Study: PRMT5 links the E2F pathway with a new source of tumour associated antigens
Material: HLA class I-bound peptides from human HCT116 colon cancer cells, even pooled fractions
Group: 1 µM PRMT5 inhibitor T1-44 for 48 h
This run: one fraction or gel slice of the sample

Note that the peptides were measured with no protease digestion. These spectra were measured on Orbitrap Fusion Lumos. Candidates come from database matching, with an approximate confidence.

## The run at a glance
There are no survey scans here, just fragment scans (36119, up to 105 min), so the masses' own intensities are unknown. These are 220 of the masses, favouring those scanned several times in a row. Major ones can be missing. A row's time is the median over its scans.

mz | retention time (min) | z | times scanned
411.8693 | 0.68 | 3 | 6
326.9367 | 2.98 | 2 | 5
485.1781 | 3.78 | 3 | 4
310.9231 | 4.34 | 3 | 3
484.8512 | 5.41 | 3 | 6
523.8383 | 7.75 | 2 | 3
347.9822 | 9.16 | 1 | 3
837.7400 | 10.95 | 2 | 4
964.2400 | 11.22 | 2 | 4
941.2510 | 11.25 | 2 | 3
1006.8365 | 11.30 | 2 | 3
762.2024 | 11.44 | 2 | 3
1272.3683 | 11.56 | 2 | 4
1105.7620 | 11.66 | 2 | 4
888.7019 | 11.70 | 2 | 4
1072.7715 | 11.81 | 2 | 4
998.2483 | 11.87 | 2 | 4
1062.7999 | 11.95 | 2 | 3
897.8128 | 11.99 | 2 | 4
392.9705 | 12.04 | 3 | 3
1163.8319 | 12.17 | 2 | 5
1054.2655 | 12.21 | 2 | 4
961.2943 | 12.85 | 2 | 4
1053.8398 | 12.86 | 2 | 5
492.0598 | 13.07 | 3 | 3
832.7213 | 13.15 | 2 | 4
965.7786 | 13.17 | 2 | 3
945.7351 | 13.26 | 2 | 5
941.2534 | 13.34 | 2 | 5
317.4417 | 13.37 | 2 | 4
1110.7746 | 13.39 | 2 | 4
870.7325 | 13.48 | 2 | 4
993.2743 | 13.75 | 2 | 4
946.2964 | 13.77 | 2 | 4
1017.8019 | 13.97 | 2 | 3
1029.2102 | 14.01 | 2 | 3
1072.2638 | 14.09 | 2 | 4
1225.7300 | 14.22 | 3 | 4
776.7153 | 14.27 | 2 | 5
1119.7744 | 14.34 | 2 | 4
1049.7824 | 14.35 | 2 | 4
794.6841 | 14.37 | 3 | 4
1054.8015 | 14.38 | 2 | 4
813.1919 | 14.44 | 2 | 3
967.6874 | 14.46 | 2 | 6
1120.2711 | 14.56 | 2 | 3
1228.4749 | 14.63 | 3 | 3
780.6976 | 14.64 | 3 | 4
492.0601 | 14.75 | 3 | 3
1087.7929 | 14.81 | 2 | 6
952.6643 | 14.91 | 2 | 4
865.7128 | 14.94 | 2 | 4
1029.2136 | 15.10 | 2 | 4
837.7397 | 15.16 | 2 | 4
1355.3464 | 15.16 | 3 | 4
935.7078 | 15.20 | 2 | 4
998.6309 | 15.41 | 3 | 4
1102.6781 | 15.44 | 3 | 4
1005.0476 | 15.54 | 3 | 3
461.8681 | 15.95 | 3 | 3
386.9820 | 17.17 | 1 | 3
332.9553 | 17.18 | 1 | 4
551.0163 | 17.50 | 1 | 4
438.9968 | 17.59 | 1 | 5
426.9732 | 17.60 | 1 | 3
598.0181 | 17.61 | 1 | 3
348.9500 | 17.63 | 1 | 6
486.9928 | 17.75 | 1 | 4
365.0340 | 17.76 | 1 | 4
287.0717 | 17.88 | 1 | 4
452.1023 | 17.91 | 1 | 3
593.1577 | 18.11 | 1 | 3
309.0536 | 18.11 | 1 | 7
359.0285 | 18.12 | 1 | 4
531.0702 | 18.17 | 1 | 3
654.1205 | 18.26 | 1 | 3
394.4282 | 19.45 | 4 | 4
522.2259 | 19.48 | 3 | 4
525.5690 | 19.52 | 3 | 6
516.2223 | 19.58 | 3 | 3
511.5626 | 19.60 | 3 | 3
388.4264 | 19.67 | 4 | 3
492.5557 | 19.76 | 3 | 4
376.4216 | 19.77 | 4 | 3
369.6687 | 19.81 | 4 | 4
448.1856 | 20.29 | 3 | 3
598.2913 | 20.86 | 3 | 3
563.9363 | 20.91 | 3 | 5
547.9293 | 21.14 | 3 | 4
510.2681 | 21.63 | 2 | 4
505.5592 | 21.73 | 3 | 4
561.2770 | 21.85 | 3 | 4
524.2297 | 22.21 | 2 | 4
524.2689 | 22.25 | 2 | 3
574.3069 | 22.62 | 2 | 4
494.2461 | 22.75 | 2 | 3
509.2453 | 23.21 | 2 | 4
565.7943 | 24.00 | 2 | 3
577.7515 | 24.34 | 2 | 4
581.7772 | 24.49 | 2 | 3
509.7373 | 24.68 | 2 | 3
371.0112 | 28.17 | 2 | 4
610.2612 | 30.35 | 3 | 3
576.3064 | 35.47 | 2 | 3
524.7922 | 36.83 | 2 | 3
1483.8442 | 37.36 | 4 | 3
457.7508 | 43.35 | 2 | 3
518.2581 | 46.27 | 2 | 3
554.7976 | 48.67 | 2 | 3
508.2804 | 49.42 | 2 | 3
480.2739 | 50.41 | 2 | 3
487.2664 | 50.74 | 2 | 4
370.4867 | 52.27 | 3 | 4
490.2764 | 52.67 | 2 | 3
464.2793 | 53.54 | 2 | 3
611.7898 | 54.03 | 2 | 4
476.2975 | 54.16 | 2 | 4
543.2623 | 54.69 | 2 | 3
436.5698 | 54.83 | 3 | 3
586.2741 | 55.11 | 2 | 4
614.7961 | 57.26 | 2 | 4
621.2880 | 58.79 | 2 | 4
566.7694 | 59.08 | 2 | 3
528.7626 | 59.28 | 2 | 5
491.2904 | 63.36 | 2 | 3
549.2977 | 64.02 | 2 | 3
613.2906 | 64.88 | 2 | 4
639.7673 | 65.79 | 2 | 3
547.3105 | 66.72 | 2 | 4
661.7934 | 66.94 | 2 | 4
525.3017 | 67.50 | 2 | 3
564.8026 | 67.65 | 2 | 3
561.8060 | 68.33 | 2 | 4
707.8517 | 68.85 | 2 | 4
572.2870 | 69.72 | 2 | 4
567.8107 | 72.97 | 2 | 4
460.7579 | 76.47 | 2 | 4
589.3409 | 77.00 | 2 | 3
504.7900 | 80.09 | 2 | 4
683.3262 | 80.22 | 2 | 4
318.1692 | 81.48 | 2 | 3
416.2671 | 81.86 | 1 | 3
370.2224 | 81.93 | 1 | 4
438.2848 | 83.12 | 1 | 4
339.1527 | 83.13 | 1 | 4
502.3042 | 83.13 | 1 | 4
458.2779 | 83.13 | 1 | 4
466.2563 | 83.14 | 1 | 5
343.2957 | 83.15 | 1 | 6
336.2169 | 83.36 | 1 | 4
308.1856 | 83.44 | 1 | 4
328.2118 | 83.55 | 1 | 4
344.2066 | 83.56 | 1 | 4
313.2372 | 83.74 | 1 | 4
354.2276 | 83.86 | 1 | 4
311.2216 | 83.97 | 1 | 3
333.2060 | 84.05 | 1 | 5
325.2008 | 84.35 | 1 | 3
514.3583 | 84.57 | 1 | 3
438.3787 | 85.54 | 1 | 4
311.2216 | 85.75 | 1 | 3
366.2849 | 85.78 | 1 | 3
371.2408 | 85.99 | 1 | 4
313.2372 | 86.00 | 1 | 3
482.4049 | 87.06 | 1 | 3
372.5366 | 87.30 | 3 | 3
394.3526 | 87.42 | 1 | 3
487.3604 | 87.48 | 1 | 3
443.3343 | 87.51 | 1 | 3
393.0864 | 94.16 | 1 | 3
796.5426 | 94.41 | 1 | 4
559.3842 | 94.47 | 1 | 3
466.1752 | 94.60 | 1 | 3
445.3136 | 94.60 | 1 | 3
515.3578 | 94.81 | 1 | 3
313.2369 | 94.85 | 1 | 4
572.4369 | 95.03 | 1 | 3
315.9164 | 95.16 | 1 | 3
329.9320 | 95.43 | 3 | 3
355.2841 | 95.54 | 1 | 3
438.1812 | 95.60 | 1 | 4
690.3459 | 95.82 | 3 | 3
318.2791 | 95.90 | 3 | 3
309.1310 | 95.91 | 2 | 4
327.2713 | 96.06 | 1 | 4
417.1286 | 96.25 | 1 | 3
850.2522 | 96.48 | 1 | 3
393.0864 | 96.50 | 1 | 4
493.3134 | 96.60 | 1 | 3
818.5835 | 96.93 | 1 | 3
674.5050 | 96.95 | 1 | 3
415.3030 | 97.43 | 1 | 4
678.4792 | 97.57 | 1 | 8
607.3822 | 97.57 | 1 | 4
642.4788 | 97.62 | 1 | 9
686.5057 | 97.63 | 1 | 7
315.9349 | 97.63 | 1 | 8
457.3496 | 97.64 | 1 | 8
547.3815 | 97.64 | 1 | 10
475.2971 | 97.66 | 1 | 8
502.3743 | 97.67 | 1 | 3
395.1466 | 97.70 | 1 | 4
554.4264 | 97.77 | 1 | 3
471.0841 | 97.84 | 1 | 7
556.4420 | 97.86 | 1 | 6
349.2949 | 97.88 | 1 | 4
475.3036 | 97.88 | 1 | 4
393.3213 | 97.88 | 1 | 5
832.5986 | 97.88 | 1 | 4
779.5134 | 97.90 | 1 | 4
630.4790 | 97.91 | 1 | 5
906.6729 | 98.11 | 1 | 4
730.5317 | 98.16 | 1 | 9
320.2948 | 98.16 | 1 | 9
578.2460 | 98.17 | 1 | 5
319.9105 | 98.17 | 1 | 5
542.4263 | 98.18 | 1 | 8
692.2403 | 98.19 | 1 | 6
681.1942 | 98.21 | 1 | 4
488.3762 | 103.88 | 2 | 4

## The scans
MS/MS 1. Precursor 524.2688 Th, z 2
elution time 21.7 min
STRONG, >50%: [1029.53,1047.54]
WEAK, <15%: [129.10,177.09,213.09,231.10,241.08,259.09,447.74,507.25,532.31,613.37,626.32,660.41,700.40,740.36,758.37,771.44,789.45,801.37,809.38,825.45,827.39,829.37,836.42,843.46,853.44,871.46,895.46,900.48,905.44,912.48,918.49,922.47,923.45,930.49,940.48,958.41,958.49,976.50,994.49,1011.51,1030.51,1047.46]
Fragment ions:
y2 +SA 177.09
y5 +KNL 532.31
y6 +K 660.41
y7 +E 789.45
y8 +E 918.49
b2 +EE 259.09
b6 758.37
b7 +L 871.46
b8 +S 958.49
y7-H2O 771.44
y8-H2O 900.48
b2-H2O 241.08
b5-H2O 626.32
b6-H2O 740.36
b7-H2O 853.44
b8-H2O 940.48
a2 231.10
a7 843.46
a8 930.49
precursor 1047.54
Putative IDs:
1. EEEKKNLSA (confidence 0.99)

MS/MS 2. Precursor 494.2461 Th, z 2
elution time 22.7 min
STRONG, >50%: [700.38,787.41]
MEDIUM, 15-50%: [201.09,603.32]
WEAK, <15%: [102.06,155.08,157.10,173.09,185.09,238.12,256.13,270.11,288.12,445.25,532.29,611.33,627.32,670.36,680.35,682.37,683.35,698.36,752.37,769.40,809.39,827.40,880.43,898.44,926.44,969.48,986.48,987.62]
Fragment ions:
y4 445.25
y5 +S 532.29
y6 +A 603.32
y7 +P 700.38
y8 +S 787.41
b2 +AE 201.09
b3 +S 288.12
b8 827.40
b9 +A 898.44
y7-H2O 682.37
y7-NH3 683.35
y8-H2O 769.40
b3-H2O 270.11
b8-H2O 809.39
b9-H2O 880.43
a2 173.09
internal SP-CO 157.10
internal SP 185.09
internal SPA-H2O 238.12
internal SPA 256.13
internal PASRQA 611.33
imm. E 102.06
Putative IDs:
1. AESPASRQAA (confidence 0.99)

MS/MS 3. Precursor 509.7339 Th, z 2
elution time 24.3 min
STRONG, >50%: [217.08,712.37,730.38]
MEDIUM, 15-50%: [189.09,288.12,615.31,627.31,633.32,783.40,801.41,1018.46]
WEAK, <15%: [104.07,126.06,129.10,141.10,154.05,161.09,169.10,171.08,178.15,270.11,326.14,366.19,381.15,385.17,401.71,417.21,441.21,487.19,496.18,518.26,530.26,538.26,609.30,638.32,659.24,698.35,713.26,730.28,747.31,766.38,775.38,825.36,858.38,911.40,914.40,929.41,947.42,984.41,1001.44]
Fragment ions:
y2 +AA 161.09
y6 638.32
y7 +H 775.38
b3 +NEH 381.15
b4 +D 496.18
b5 +Y 659.24
b6 +A 730.28
b7 +K 858.38
b8 +A 929.41
b6-NH3 713.26
b8-H2O 911.40
precursor 1018.46
Putative IDs:
1. NEHDYAKAA (confidence 0.90)

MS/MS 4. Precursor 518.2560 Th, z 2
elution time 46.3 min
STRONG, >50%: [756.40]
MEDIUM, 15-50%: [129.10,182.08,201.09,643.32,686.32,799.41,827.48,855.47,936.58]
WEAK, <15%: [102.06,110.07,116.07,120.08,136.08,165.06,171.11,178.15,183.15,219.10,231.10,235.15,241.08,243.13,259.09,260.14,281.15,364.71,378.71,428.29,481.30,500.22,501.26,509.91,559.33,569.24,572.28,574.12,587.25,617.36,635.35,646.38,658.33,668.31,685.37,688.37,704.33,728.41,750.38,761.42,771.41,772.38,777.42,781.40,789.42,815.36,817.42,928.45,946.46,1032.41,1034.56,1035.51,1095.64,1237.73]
Fragment ions:
y2 +EA 219.10
y6 646.38
y7 +M 777.42
b2 +EE 259.09
b6 704.33
b7 +I 817.42
b8 +E 946.46
y2-H2O 201.09
b2-H2O 241.08
b4-H2O 500.22
b5-H2O 587.25
b6-H2O 686.32
b7-H2O 799.41
b8-H2O 928.45
a1 102.06
a2 231.10
a7 789.42
internal KSVI 428.29
Putative IDs:
1. EEMKSVIEA (confidence 0.99)

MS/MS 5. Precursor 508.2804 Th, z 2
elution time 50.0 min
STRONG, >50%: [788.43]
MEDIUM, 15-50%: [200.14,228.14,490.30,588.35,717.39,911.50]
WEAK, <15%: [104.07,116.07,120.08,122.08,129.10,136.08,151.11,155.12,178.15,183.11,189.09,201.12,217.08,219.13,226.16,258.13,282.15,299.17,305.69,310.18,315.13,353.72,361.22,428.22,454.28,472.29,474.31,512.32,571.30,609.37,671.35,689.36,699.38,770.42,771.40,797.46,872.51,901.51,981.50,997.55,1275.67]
Fragment ions:
y3 +SRV 361.22
y4 +I 474.31
y5 +N 588.35
y6 +E 717.39
y7 +A 788.43
y8 +L 901.51
b2 +NL 228.14
b3 +A 299.17
b4 +E 428.22
y6-H2O 699.38
y7-H2O 770.42
y7-NH3 771.40
b3-NH3 282.15
a2 200.14
internal IS-H2O 183.11
internal IS 201.12
internal AEN 315.13
Putative IDs:
1. NLAENISRV (confidence 0.99)

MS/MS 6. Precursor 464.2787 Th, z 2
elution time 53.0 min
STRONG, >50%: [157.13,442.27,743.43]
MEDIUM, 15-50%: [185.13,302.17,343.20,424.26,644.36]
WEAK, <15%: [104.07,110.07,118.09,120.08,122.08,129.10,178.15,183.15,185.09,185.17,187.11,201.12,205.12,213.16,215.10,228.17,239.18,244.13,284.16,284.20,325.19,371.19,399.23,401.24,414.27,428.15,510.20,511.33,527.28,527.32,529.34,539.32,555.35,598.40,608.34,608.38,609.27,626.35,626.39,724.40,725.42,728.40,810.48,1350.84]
Fragment ions:
y1 +V 118.09
y2 +S 205.12
y3 +P 302.17
y4 +V 401.24
y5 +K 529.34
y6 +D 644.36
y7 +V 743.43
b2 +AI 185.13
b3 +V 284.20
b4 +D 399.23
b5 +K 527.32
b6 +V 626.39
b8 +PS 810.48
y2-H2O 187.11
y3-H2O 284.16
y5-H2O 511.33
y6-H2O 626.35
y7-H2O 725.42
b6-H2O 608.38
a2 157.13
a6 598.40
internal PS 185.09
internal IV-CO 185.17
internal IV 213.16
internal VD 215.10
internal KV 228.17
internal DK 244.13
internal VDK 343.20
internal VDKV 442.27
Putative IDs:
1. AIVDKVPSV (confidence 0.99)

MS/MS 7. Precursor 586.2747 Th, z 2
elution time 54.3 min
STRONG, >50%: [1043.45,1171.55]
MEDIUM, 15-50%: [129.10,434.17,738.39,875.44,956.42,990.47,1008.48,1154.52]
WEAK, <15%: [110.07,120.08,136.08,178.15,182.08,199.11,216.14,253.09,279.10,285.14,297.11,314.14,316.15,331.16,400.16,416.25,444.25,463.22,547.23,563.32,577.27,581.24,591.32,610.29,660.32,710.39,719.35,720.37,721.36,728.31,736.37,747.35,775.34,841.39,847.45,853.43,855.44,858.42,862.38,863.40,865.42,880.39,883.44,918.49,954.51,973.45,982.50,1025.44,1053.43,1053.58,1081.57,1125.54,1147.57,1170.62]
Fragment ions:
y1 +Y 182.08
y2 +D 297.11
y3 +H 434.17
y4 +F 581.24
y5 +F 728.31
y6 +L 841.39
y7 +D 956.42
y8 +S 1043.45
b2 +KS 216.14
b3 +D 331.16
b4 +L 444.25
b5 +F 591.32
b6 +F 738.39
b7 +H 875.44
b8 +D 990.47
y2-H2O 279.10
y8-H2O 1025.44
b2-NH3 199.11
b3-NH3 314.14
b6-H2O 720.37
b6-NH3 721.36
b7-NH3 858.42
b8-NH3 973.45
a4 416.25
a5 563.32
a6 710.39
a7 847.45
precursor-H2O(2+) 577.27
precursor 1171.55
internal HD 253.09
internal FH 285.14
internal SDL 316.15
internal FHD 400.16
internal SDLF 463.22
internal FFHD 547.23
imm. H 110.07
imm. F 120.08
imm. Y 136.08
Putative IDs:
1. KSDLFFHDY (confidence 0.99)

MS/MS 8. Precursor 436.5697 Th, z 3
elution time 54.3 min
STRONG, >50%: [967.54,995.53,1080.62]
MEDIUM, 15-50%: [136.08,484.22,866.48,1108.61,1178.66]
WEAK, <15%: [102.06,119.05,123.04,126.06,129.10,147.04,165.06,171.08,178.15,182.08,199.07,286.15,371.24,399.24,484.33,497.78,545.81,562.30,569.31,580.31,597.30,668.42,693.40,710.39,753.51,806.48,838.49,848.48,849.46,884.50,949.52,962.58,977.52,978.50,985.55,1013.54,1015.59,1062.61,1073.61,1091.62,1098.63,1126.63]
Fragment ions:
y1 +Y 182.08
y4 +REL 580.31
y5 +L 693.40
y6 +L 806.48
y7 +R 962.58
y8 +E 1091.62
y9 +S 1178.66
b7 884.50
b8 +E 1013.54
b9 +L 1126.63
y4-H2O 562.30
y8-H2O 1073.61
b2-H2O 199.07
b4-H2O 484.22
b5-H2O 597.30
b6-H2O 710.39
b7-H2O 866.48
b8-H2O 995.53
b9-H2O 1108.61
a1 102.06
a8 985.55
a9 1098.63
internal ER 286.15
internal ERL 399.24
imm. Y 136.08
Putative IDs:
1. ESERLLRELY (confidence 0.99)

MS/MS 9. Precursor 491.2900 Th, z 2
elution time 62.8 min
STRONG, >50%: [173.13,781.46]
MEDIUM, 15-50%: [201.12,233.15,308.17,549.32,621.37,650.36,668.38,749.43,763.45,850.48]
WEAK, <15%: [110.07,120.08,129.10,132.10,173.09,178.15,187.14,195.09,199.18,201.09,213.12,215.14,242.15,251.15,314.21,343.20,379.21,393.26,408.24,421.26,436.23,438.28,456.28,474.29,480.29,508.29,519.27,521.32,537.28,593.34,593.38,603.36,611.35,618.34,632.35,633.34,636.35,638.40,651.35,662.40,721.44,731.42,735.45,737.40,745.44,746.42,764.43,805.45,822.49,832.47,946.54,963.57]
Fragment ions:
y1 +L 132.10
y2 +T 233.15
y4 +LQ 474.29
y5 +H 611.35
y6 +G 668.38
y7 +I 781.46
b2 +SL 201.12
b3 +I 314.21
b5 +GH 508.29
b6 +L 621.37
b7 +Q 749.43
b8 +T 850.48
y2-H2O 215.14
y3-H2O 343.20
y4-H2O 456.28
y5-H2O 593.34
y6-H2O 650.36
y6-NH3 651.35
y7-H2O 763.45
y7-NH3 764.43
b6-H2O 603.36
b7-H2O 731.42
b8-H2O 832.47
a2 173.13
a5 480.29
a6 593.38
a7 721.44
a8 822.49
internal GH 195.09
internal LQ 242.15
internal HL 251.15
internal IGH 308.17
internal HLQ 379.21
internal LIGH 421.26
internal GHLQ 436.23
imm. H 110.07
Putative IDs:
1. SLIGHLQTL (confidence 0.99)

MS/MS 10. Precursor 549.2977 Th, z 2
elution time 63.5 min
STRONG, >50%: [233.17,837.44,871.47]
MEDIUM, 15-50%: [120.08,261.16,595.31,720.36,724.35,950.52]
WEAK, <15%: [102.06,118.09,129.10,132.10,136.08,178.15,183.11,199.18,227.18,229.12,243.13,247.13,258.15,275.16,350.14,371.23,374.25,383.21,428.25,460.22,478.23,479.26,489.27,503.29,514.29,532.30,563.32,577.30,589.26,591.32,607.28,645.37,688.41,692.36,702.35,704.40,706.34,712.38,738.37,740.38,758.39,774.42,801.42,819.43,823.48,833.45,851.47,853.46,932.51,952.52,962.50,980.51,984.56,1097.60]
Fragment ions:
y1 +V 118.09
y2 +E 247.13
y5 +KGY 595.31
y6 +E 724.35
y7 +L 837.44
y8 +L 950.52
b2 +FL 261.16
b3 +L 374.25
b4 +E 503.29
b6 +KG 688.41
b7 +Y 851.47
b8 +E 980.51
y2-H2O 229.12
y5-H2O 577.30
y6-H2O 706.34
y7-H2O 819.43
y8-H2O 932.51
b8-H2O 962.50
a2 233.17
a7 823.48
a8 952.52
precursor 1097.60
internal LL-CO 199.18
internal LL 227.18
internal LE 243.13
internal EK 258.15
internal GYE 350.14
internal LEK 371.23
internal LEKG 428.25
internal EKGY 478.23
imm. E 102.06
imm. F 120.08
imm. Y 136.08
Putative IDs:
1. FLLEKGYEV (confidence 0.99)

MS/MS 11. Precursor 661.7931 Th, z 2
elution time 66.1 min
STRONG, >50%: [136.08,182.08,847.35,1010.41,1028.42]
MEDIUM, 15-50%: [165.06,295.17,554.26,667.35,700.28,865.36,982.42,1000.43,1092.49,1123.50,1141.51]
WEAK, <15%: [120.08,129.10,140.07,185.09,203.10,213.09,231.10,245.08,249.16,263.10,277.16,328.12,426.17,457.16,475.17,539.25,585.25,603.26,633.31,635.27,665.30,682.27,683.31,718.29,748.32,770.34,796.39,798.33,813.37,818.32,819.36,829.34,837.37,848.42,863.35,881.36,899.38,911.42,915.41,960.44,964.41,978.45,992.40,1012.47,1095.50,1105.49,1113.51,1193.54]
Fragment ions:
y1 +Y 182.08
y2 +L 295.17
y6 848.42
y8 +DE 1092.49
y9 +T 1193.54
b2 +ET 231.10
b4 +DE 475.17
b5 +K 603.26
b6 +D 718.29
b7 +F 865.36
b8 +Y 1028.42
b9 +L 1141.51
y2-H2O 277.16
y7-NH3 960.44
b2-H2O 213.09
b3-H2O 328.12
b4-H2O 457.16
b5-H2O 585.25
b6-H2O 700.28
b7-H2O 847.35
b8-H2O 1010.41
b9-H2O 1123.50
a2 203.10
a7 837.37
a8 1000.43
a9 1113.51
internal DE 245.08
internal DF 263.10
internal DFY 426.17
internal DFYL 539.25
internal KDFY 554.26
imm. F 120.08
imm. Y 136.08
Putative IDs:
1. ETDEKDFYLY (confidence 0.99)

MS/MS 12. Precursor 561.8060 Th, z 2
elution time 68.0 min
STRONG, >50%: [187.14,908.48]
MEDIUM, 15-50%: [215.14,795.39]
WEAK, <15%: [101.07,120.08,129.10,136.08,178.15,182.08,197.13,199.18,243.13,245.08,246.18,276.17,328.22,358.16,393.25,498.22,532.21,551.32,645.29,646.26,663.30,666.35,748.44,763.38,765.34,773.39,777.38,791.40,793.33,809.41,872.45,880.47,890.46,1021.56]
Fragment ions:
y2 +KV 246.18
y3 +F 393.25
y5 +GT 551.32
y6 +D 666.35
y7 +E 795.39
y8 +L 908.48
y9 +L 1021.56
b2 +TL 215.14
b3 +L 328.22
y7-H2O 777.38
y8-H2O 890.46
b2-H2O 197.13
a2 187.14
internal LE 243.13
internal ED 245.08
internal FK 276.17
internal LED 358.16
imm. F 120.08
Putative IDs:
1. TLLEDGTFKV (confidence 0.99)

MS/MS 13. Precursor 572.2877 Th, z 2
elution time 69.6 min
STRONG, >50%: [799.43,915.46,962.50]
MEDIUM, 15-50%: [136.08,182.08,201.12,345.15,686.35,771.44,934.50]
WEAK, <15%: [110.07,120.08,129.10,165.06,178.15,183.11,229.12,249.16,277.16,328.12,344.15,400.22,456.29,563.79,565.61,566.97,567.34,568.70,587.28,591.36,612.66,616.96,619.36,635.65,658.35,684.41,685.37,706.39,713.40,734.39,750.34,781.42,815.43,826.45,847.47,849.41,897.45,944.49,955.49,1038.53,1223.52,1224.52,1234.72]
Fragment ions:
y1 +Y 182.08
y2 +Y 345.15
y5 +RVL 713.40
y7 +DS 915.46
b2 +DL 229.12
b3 +D 344.15
b5 +SR 587.28
b6 +V 686.35
b7 +L 799.43
b7(2+) 400.22
b8 +Y 962.50
y7-H2O 897.45
b7-H2O 781.42
b8-H2O 944.49
a2 201.12
a6 658.35
a7 771.44
a8 934.50
internal LY-CO 249.16
internal LY 277.16
internal SRVL 456.29
imm. Y 136.08
Putative IDs:
1. DLDSRVLYY (confidence 0.99)

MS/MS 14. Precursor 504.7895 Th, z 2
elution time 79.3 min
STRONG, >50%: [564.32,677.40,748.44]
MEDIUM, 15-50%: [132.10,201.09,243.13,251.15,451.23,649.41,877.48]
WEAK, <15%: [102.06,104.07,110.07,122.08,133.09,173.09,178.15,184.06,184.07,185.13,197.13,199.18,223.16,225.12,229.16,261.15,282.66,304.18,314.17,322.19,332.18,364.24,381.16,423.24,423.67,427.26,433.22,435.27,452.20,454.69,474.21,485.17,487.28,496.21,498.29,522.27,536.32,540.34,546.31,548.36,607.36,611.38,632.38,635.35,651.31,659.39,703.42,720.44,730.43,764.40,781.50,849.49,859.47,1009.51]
Fragment ions:
y1 +L 132.10
y2 +E 261.15
y3 +A 332.18
b2 +HL 251.15
b3 +A 322.19
b4 +E 451.23
b5 +L 564.32
b5(2+) 282.66
b6 +I 677.40
b7 +A 748.44
b8 +E 877.48
y2-H2O 243.13
y3-H2O 314.17
y4-H2O 427.26
y5-H2O 540.34
b3-H2O 304.18
b4-H2O 433.22
b5-H2O 546.31
b6-H2O 659.39
b7-H2O 730.43
b8-H2O 859.47
a2 223.16
a4 423.24
a5 536.32
a6 649.41
a7 720.44
a8 849.49
internal AE-CO 173.09
internal LA 185.13
internal AE 201.09
imm. E 102.06
imm. H 110.07
Putative IDs:
1. HLAELIAEL (confidence 0.99)

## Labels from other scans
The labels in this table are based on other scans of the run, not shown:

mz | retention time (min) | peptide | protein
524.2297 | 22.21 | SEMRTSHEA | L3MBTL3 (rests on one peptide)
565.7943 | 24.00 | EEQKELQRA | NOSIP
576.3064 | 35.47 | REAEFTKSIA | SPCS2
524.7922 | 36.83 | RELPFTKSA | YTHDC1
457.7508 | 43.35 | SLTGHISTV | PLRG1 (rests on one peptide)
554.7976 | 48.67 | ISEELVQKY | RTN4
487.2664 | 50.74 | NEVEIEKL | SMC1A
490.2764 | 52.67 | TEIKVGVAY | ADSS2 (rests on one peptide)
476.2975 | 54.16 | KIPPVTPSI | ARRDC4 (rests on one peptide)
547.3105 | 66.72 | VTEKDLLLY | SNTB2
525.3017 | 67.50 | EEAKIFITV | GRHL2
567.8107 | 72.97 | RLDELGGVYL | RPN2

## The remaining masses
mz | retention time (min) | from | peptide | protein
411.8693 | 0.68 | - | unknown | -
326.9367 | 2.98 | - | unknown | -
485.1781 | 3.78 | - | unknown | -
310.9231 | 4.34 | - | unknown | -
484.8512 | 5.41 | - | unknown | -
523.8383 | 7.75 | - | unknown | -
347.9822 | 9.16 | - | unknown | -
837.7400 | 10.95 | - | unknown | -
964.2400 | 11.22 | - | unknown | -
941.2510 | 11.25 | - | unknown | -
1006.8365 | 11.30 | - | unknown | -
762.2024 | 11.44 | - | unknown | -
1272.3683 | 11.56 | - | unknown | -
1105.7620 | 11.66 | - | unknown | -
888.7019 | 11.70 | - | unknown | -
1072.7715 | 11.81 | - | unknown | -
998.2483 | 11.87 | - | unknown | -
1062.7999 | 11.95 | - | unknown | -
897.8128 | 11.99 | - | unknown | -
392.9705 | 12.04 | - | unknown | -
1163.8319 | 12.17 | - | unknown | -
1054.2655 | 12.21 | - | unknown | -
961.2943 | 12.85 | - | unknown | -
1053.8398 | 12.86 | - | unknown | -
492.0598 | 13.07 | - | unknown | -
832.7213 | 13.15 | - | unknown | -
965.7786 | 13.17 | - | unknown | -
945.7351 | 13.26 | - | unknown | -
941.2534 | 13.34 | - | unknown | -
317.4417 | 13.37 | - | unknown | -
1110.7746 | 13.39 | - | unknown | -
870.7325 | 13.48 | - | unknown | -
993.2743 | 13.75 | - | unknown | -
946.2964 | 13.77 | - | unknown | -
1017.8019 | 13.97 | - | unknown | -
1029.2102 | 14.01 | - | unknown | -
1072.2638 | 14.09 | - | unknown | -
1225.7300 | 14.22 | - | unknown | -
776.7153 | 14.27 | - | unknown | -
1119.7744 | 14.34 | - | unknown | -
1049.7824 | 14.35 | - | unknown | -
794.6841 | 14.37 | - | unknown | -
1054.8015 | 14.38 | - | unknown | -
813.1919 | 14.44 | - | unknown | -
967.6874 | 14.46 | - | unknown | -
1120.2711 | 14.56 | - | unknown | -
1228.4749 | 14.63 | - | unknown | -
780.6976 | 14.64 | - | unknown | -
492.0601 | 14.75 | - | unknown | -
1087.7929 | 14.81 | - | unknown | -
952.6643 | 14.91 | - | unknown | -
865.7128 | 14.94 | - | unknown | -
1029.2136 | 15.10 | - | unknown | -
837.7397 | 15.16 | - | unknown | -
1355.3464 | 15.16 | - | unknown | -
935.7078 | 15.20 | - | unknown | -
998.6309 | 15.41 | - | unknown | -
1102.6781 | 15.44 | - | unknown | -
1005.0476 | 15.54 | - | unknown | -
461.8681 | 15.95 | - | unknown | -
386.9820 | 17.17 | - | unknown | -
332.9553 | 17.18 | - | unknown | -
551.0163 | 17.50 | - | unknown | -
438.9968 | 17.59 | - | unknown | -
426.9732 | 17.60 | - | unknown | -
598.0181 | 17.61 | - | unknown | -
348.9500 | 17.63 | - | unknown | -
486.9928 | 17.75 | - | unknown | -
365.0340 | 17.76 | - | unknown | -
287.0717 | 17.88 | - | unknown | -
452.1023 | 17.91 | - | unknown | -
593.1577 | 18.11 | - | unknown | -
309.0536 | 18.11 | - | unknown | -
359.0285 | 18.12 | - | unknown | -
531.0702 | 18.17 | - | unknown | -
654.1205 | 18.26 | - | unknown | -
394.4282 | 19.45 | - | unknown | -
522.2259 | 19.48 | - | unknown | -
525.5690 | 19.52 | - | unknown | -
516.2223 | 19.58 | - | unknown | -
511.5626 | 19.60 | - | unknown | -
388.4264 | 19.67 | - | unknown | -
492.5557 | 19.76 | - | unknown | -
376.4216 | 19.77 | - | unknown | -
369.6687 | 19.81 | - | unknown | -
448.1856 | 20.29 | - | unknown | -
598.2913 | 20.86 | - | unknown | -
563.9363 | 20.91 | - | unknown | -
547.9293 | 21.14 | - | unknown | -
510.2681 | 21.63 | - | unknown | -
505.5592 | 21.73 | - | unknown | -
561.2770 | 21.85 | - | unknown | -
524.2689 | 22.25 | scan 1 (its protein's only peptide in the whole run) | EEEKKNLSA | TTK (rests on one peptide)
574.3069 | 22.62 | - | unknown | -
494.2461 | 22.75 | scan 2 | AESPASRQAA | GATAD2A
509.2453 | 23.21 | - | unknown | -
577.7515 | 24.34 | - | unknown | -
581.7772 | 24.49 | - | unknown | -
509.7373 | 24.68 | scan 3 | NEHDYAKAA | EMC2
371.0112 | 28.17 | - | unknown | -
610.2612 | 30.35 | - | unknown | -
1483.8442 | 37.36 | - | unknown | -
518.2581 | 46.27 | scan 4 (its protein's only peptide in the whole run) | EEMKSVIEA | MRRF (rests on one peptide)
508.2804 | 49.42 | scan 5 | NLAENISRV | PYGB (or a close relative)
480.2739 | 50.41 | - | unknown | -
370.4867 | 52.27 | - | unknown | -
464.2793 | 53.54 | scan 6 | AIVDKVPSV | COPG1
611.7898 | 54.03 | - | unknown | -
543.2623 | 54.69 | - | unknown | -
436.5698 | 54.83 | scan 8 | ESERLLRELY | ASNS
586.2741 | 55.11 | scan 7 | KSDLFFHDY | RFC1
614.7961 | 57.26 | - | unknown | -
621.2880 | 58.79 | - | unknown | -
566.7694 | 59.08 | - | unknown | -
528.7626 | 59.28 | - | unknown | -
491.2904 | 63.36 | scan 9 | SLIGHLQTL | DUSP5
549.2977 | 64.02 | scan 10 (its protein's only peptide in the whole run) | FLLEKGYEV | GMDS (rests on one peptide)
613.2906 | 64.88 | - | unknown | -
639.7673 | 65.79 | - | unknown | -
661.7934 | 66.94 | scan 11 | ETDEKDFYLY | DDX24
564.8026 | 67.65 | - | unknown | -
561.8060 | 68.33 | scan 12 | TLLEDGTFKV | NMRAL1
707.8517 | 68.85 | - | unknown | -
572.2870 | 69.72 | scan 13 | DLDSRVLYY | DNMT1
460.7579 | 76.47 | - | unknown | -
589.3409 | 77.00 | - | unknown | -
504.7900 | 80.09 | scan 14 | HLAELIAEL | TRIM11
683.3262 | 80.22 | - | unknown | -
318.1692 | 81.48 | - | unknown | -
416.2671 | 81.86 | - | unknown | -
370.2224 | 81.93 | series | likely a PEG-type polymer or detergent, one of a series 44.026 Da apart in neutral mass | -
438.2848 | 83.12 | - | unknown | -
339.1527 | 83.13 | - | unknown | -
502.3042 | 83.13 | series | likely a PEG-type polymer or detergent, one of a series 44.026 Da apart in neutral mass | -
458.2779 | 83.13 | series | likely a PEG-type polymer or detergent, one of a series 44.026 Da apart in neutral mass | -
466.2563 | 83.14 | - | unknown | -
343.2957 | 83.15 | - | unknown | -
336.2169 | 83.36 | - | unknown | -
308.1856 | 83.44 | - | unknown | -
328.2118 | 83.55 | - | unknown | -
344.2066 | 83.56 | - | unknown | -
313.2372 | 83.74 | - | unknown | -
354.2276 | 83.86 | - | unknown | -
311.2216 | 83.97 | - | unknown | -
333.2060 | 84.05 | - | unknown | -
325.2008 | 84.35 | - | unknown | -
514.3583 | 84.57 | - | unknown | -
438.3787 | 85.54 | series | likely a PEG-type polymer or detergent, one of a series 44.026 Da apart in neutral mass | -
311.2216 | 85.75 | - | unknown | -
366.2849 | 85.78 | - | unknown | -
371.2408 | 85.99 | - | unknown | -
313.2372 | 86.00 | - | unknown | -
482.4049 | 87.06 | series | likely a PEG-type polymer or detergent, one of a series 44.026 Da apart in neutral mass | -
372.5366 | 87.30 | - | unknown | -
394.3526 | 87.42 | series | likely a PEG-type polymer or detergent, one of a series 44.026 Da apart in neutral mass | -
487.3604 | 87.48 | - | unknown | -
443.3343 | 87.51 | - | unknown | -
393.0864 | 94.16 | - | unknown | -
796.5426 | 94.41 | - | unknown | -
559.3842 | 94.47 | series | likely a PEG-type polymer or detergent, one of a series 44.026 Da apart in neutral mass | -
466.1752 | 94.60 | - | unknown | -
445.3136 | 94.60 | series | likely a PEG-type polymer or detergent, one of a series 44.026 Da apart in neutral mass | -
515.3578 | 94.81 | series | likely a PEG-type polymer or detergent, one of a series 44.026 Da apart in neutral mass | -
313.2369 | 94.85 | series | likely a PEG-type polymer or detergent, one of a series 44.026 Da apart in neutral mass | -
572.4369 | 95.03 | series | likely a PEG-type polymer or detergent, one of a series 44.026 Da apart in neutral mass | -
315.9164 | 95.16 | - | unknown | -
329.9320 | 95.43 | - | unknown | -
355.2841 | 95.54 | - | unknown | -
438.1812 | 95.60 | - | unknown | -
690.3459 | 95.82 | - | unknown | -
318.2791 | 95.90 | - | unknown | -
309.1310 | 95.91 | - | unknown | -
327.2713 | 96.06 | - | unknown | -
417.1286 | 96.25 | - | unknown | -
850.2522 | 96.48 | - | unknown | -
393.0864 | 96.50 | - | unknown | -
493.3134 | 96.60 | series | likely a PEG-type polymer or detergent, one of a series 44.026 Da apart in neutral mass | -
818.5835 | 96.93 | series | likely a PEG-type polymer or detergent, one of a series 44.026 Da apart in neutral mass | -
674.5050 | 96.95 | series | likely a PEG-type polymer or detergent, one of a series 44.026 Da apart in neutral mass | -
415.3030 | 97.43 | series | likely a PEG-type polymer or detergent, one of a series 44.026 Da apart in neutral mass | -
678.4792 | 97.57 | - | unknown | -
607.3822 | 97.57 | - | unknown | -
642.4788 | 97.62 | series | likely a PEG-type polymer or detergent, one of a series 44.026 Da apart in neutral mass | -
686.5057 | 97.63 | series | likely a PEG-type polymer or detergent, one of a series 44.026 Da apart in neutral mass | -
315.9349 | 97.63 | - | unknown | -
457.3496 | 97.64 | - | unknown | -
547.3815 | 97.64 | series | likely a PEG-type polymer or detergent, one of a series 44.026 Da apart in neutral mass | -
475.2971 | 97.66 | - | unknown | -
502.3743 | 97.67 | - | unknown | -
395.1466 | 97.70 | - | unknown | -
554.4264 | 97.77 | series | likely a PEG-type polymer or detergent, one of a series 44.026 Da apart in neutral mass | -
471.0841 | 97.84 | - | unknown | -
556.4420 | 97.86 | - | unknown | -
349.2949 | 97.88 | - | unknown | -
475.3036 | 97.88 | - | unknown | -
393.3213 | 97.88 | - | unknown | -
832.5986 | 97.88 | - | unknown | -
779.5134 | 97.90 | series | likely a PEG-type polymer or detergent, one of a series 44.026 Da apart in neutral mass | -
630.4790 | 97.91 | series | likely a PEG-type polymer or detergent, one of a series 44.026 Da apart in neutral mass | -
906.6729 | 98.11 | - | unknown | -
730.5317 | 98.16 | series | likely a PEG-type polymer or detergent, one of a series 44.026 Da apart in neutral mass | -
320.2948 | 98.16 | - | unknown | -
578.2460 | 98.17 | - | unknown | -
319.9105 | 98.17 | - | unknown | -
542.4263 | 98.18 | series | likely a PEG-type polymer or detergent, one of a series 44.026 Da apart in neutral mass | -
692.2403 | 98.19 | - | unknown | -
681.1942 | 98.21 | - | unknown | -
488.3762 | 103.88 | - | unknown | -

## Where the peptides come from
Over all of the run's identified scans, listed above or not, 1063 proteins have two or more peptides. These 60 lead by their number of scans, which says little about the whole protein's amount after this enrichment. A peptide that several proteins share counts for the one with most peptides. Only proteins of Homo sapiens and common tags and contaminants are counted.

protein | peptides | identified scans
Small ribosomal subunit protein uS2B (RPSA2, A0A8I5KQE6) (or a close relative) | 2 | 69
Ubiquitin-like FUBI-ribosomal protein eS30 fusion protein (FAU, P62861) | 17 | 36
Keratin, type I cytoskeletal 19 (KRT19, P08727) | 22 | 27
Non-histone chromosomal protein HMG-17 (HMGN2, P05204) | 14 | 26
26S proteasome non-ATPase regulatory subunit 2 (PSMD2, Q13200) | 3 | 24
Beta-2-microglobulin (B2M, P61769) | 12 | 22
Heterogeneous nuclear ribonucleoprotein F (HNRNPF, P52597) | 4 | 21
HLA class I histocompatibility antigen, A alpha chain (HLA-A, P04439) | 8 | 19
Plectin (PLEC, Q15149) | 15 | 18
Keratin, type II cytoskeletal 8 (KRT8, P05787) | 13 | 18
Ubiquitin-ribosomal protein eL40 fusion protein (UBA52, P62987) | 10 | 17
E3 ubiquitin/ISG15 ligase TRIM25 (TRIM25, Q14258) | 4 | 16
Cytoplasmic dynein 1 heavy chain 1 (DYNC1H1, Q14204) | 15 | 15
Junction plakoglobin (JUP, P14923) | 9 | 15
Prelamin-A/C (LMNA, P02545) | 14 | 14
Coatomer subunit gamma-1 (COPG1, Q9Y678) | 8 | 14
Tubulin alpha-1A chain (TUBA1A, Q71U36) (or a close relative) | 7 | 12
Protein arginine N-methyltransferase 1 (PRMT1, Q99873) | 5 | 12
Bifunctional glutamate/proline--tRNA ligase (EPRS1, P07814) | 4 | 12
Fatty acid synthase (FASN, P49327) | 10 | 11
Clathrin heavy chain 1 (CLTC, Q00610) | 10 | 11
Protocadherin Fat 1 (FAT1, Q14517) | 8 | 11
Keratin, type I cytoskeletal 18 (KRT18, P05783) | 8 | 11
Asparagine synthetase [glutamine-hydrolyzing] (ASNS, P08243) | 6 | 11
Annexin A11 (ANXA11, P50995) | 4 | 11
Casein kinase II subunit alpha (CSNK2A1, P68400) (or a close relative) | 3 | 11
Catenin alpha-1 (CTNNA1, P35221) | 8 | 10
Exportin-1 (XPO1, O14980) | 7 | 10
E3 ubiquitin-protein ligase HUWE1 (HUWE1, Q7Z6Z7) | 7 | 10
DNA replication licensing factor MCM3 (MCM3, P25205) | 6 | 10
Spectrin beta chain, non-erythrocytic 1 (SPTBN1, Q01082) | 6 | 10
ATP-dependent RNA helicase DDX24 (DDX24, Q9GZR7) | 5 | 10
Midasin (MDN1, Q9NU22) | 7 | 9
Transformation/transcription domain-associated protein (TRRAP, Q9Y4A5) | 7 | 9
3-hydroxy-3-methylglutaryl-coenzyme A reductase (HMGCR, P04035) | 6 | 9
Heterogeneous nuclear ribonucleoprotein C-like 1 (HNRNPCL1, O60812) (or a close relative) | 6 | 9
U5 small nuclear ribonucleoprotein 200 kDa helicase (SNRNP200, O75643) | 6 | 9
Large ribosomal subunit protein uL13 (RPL13A, P40429) | 5 | 9
Signal peptidase complex subunit 2 (SPCS2, Q15005) | 5 | 9
Elongation factor 2 (EEF2, P13639) | 5 | 9
cAMP-dependent protein kinase type I-alpha regulatory subunit (PRKAR1A, P10644) | 3 | 9
Transmembrane emp24 domain-containing protein 10 (TMED10, P49755) | 2 | 9
C-1-tetrahydrofolate synthase, cytoplasmic (MTHFD1, P11586) | 7 | 8
Chromodomain-helicase-DNA-binding protein 4 (CHD4, Q14839) | 7 | 8
Alpha-actinin-4 (ACTN4, O43707) | 6 | 8
Myosin-9 (MYH9, P35579) | 6 | 8
Nuclear pore complex protein Nup160 (NUP160, Q12769) | 6 | 8
BOS complex subunit NOMO1 (NOMO1, Q15155) (or a close relative) | 5 | 8
Heterogeneous nuclear ribonucleoprotein M (HNRNPM, P52272) | 5 | 8
Integrator complex subunit 1 (INTS1, Q8N201) | 5 | 8
Small ribosomal subunit protein eS4, X isoform (RPS4X, P62701) | 5 | 8
Proliferating cell nuclear antigen (PCNA, P12004) | 4 | 8
T-complex protein 1 subunit beta (CCT2, P78371) | 4 | 8
Ras GTPase-activating-like protein IQGAP1 (IQGAP1, P46940) | 4 | 8
3'-5' RNA helicase YTHDC2 (YTHDC2, Q9H6S0) | 4 | 8
DNA ligase 1 (LIG1, P18858) | 4 | 8
Cytoplasmic dynein 2 intermediate chain 2 (DYNC2I2, Q96EX3) | 3 | 8
Oxysterol-binding protein-related protein 9 (OSBPL9, Q96SU4) | 3 | 8
Src kinase-associated phosphoprotein 2 (SKAP2, O75563) | 2 | 8
Nucleoprotein TPR (TPR, P12270) | 7 | 7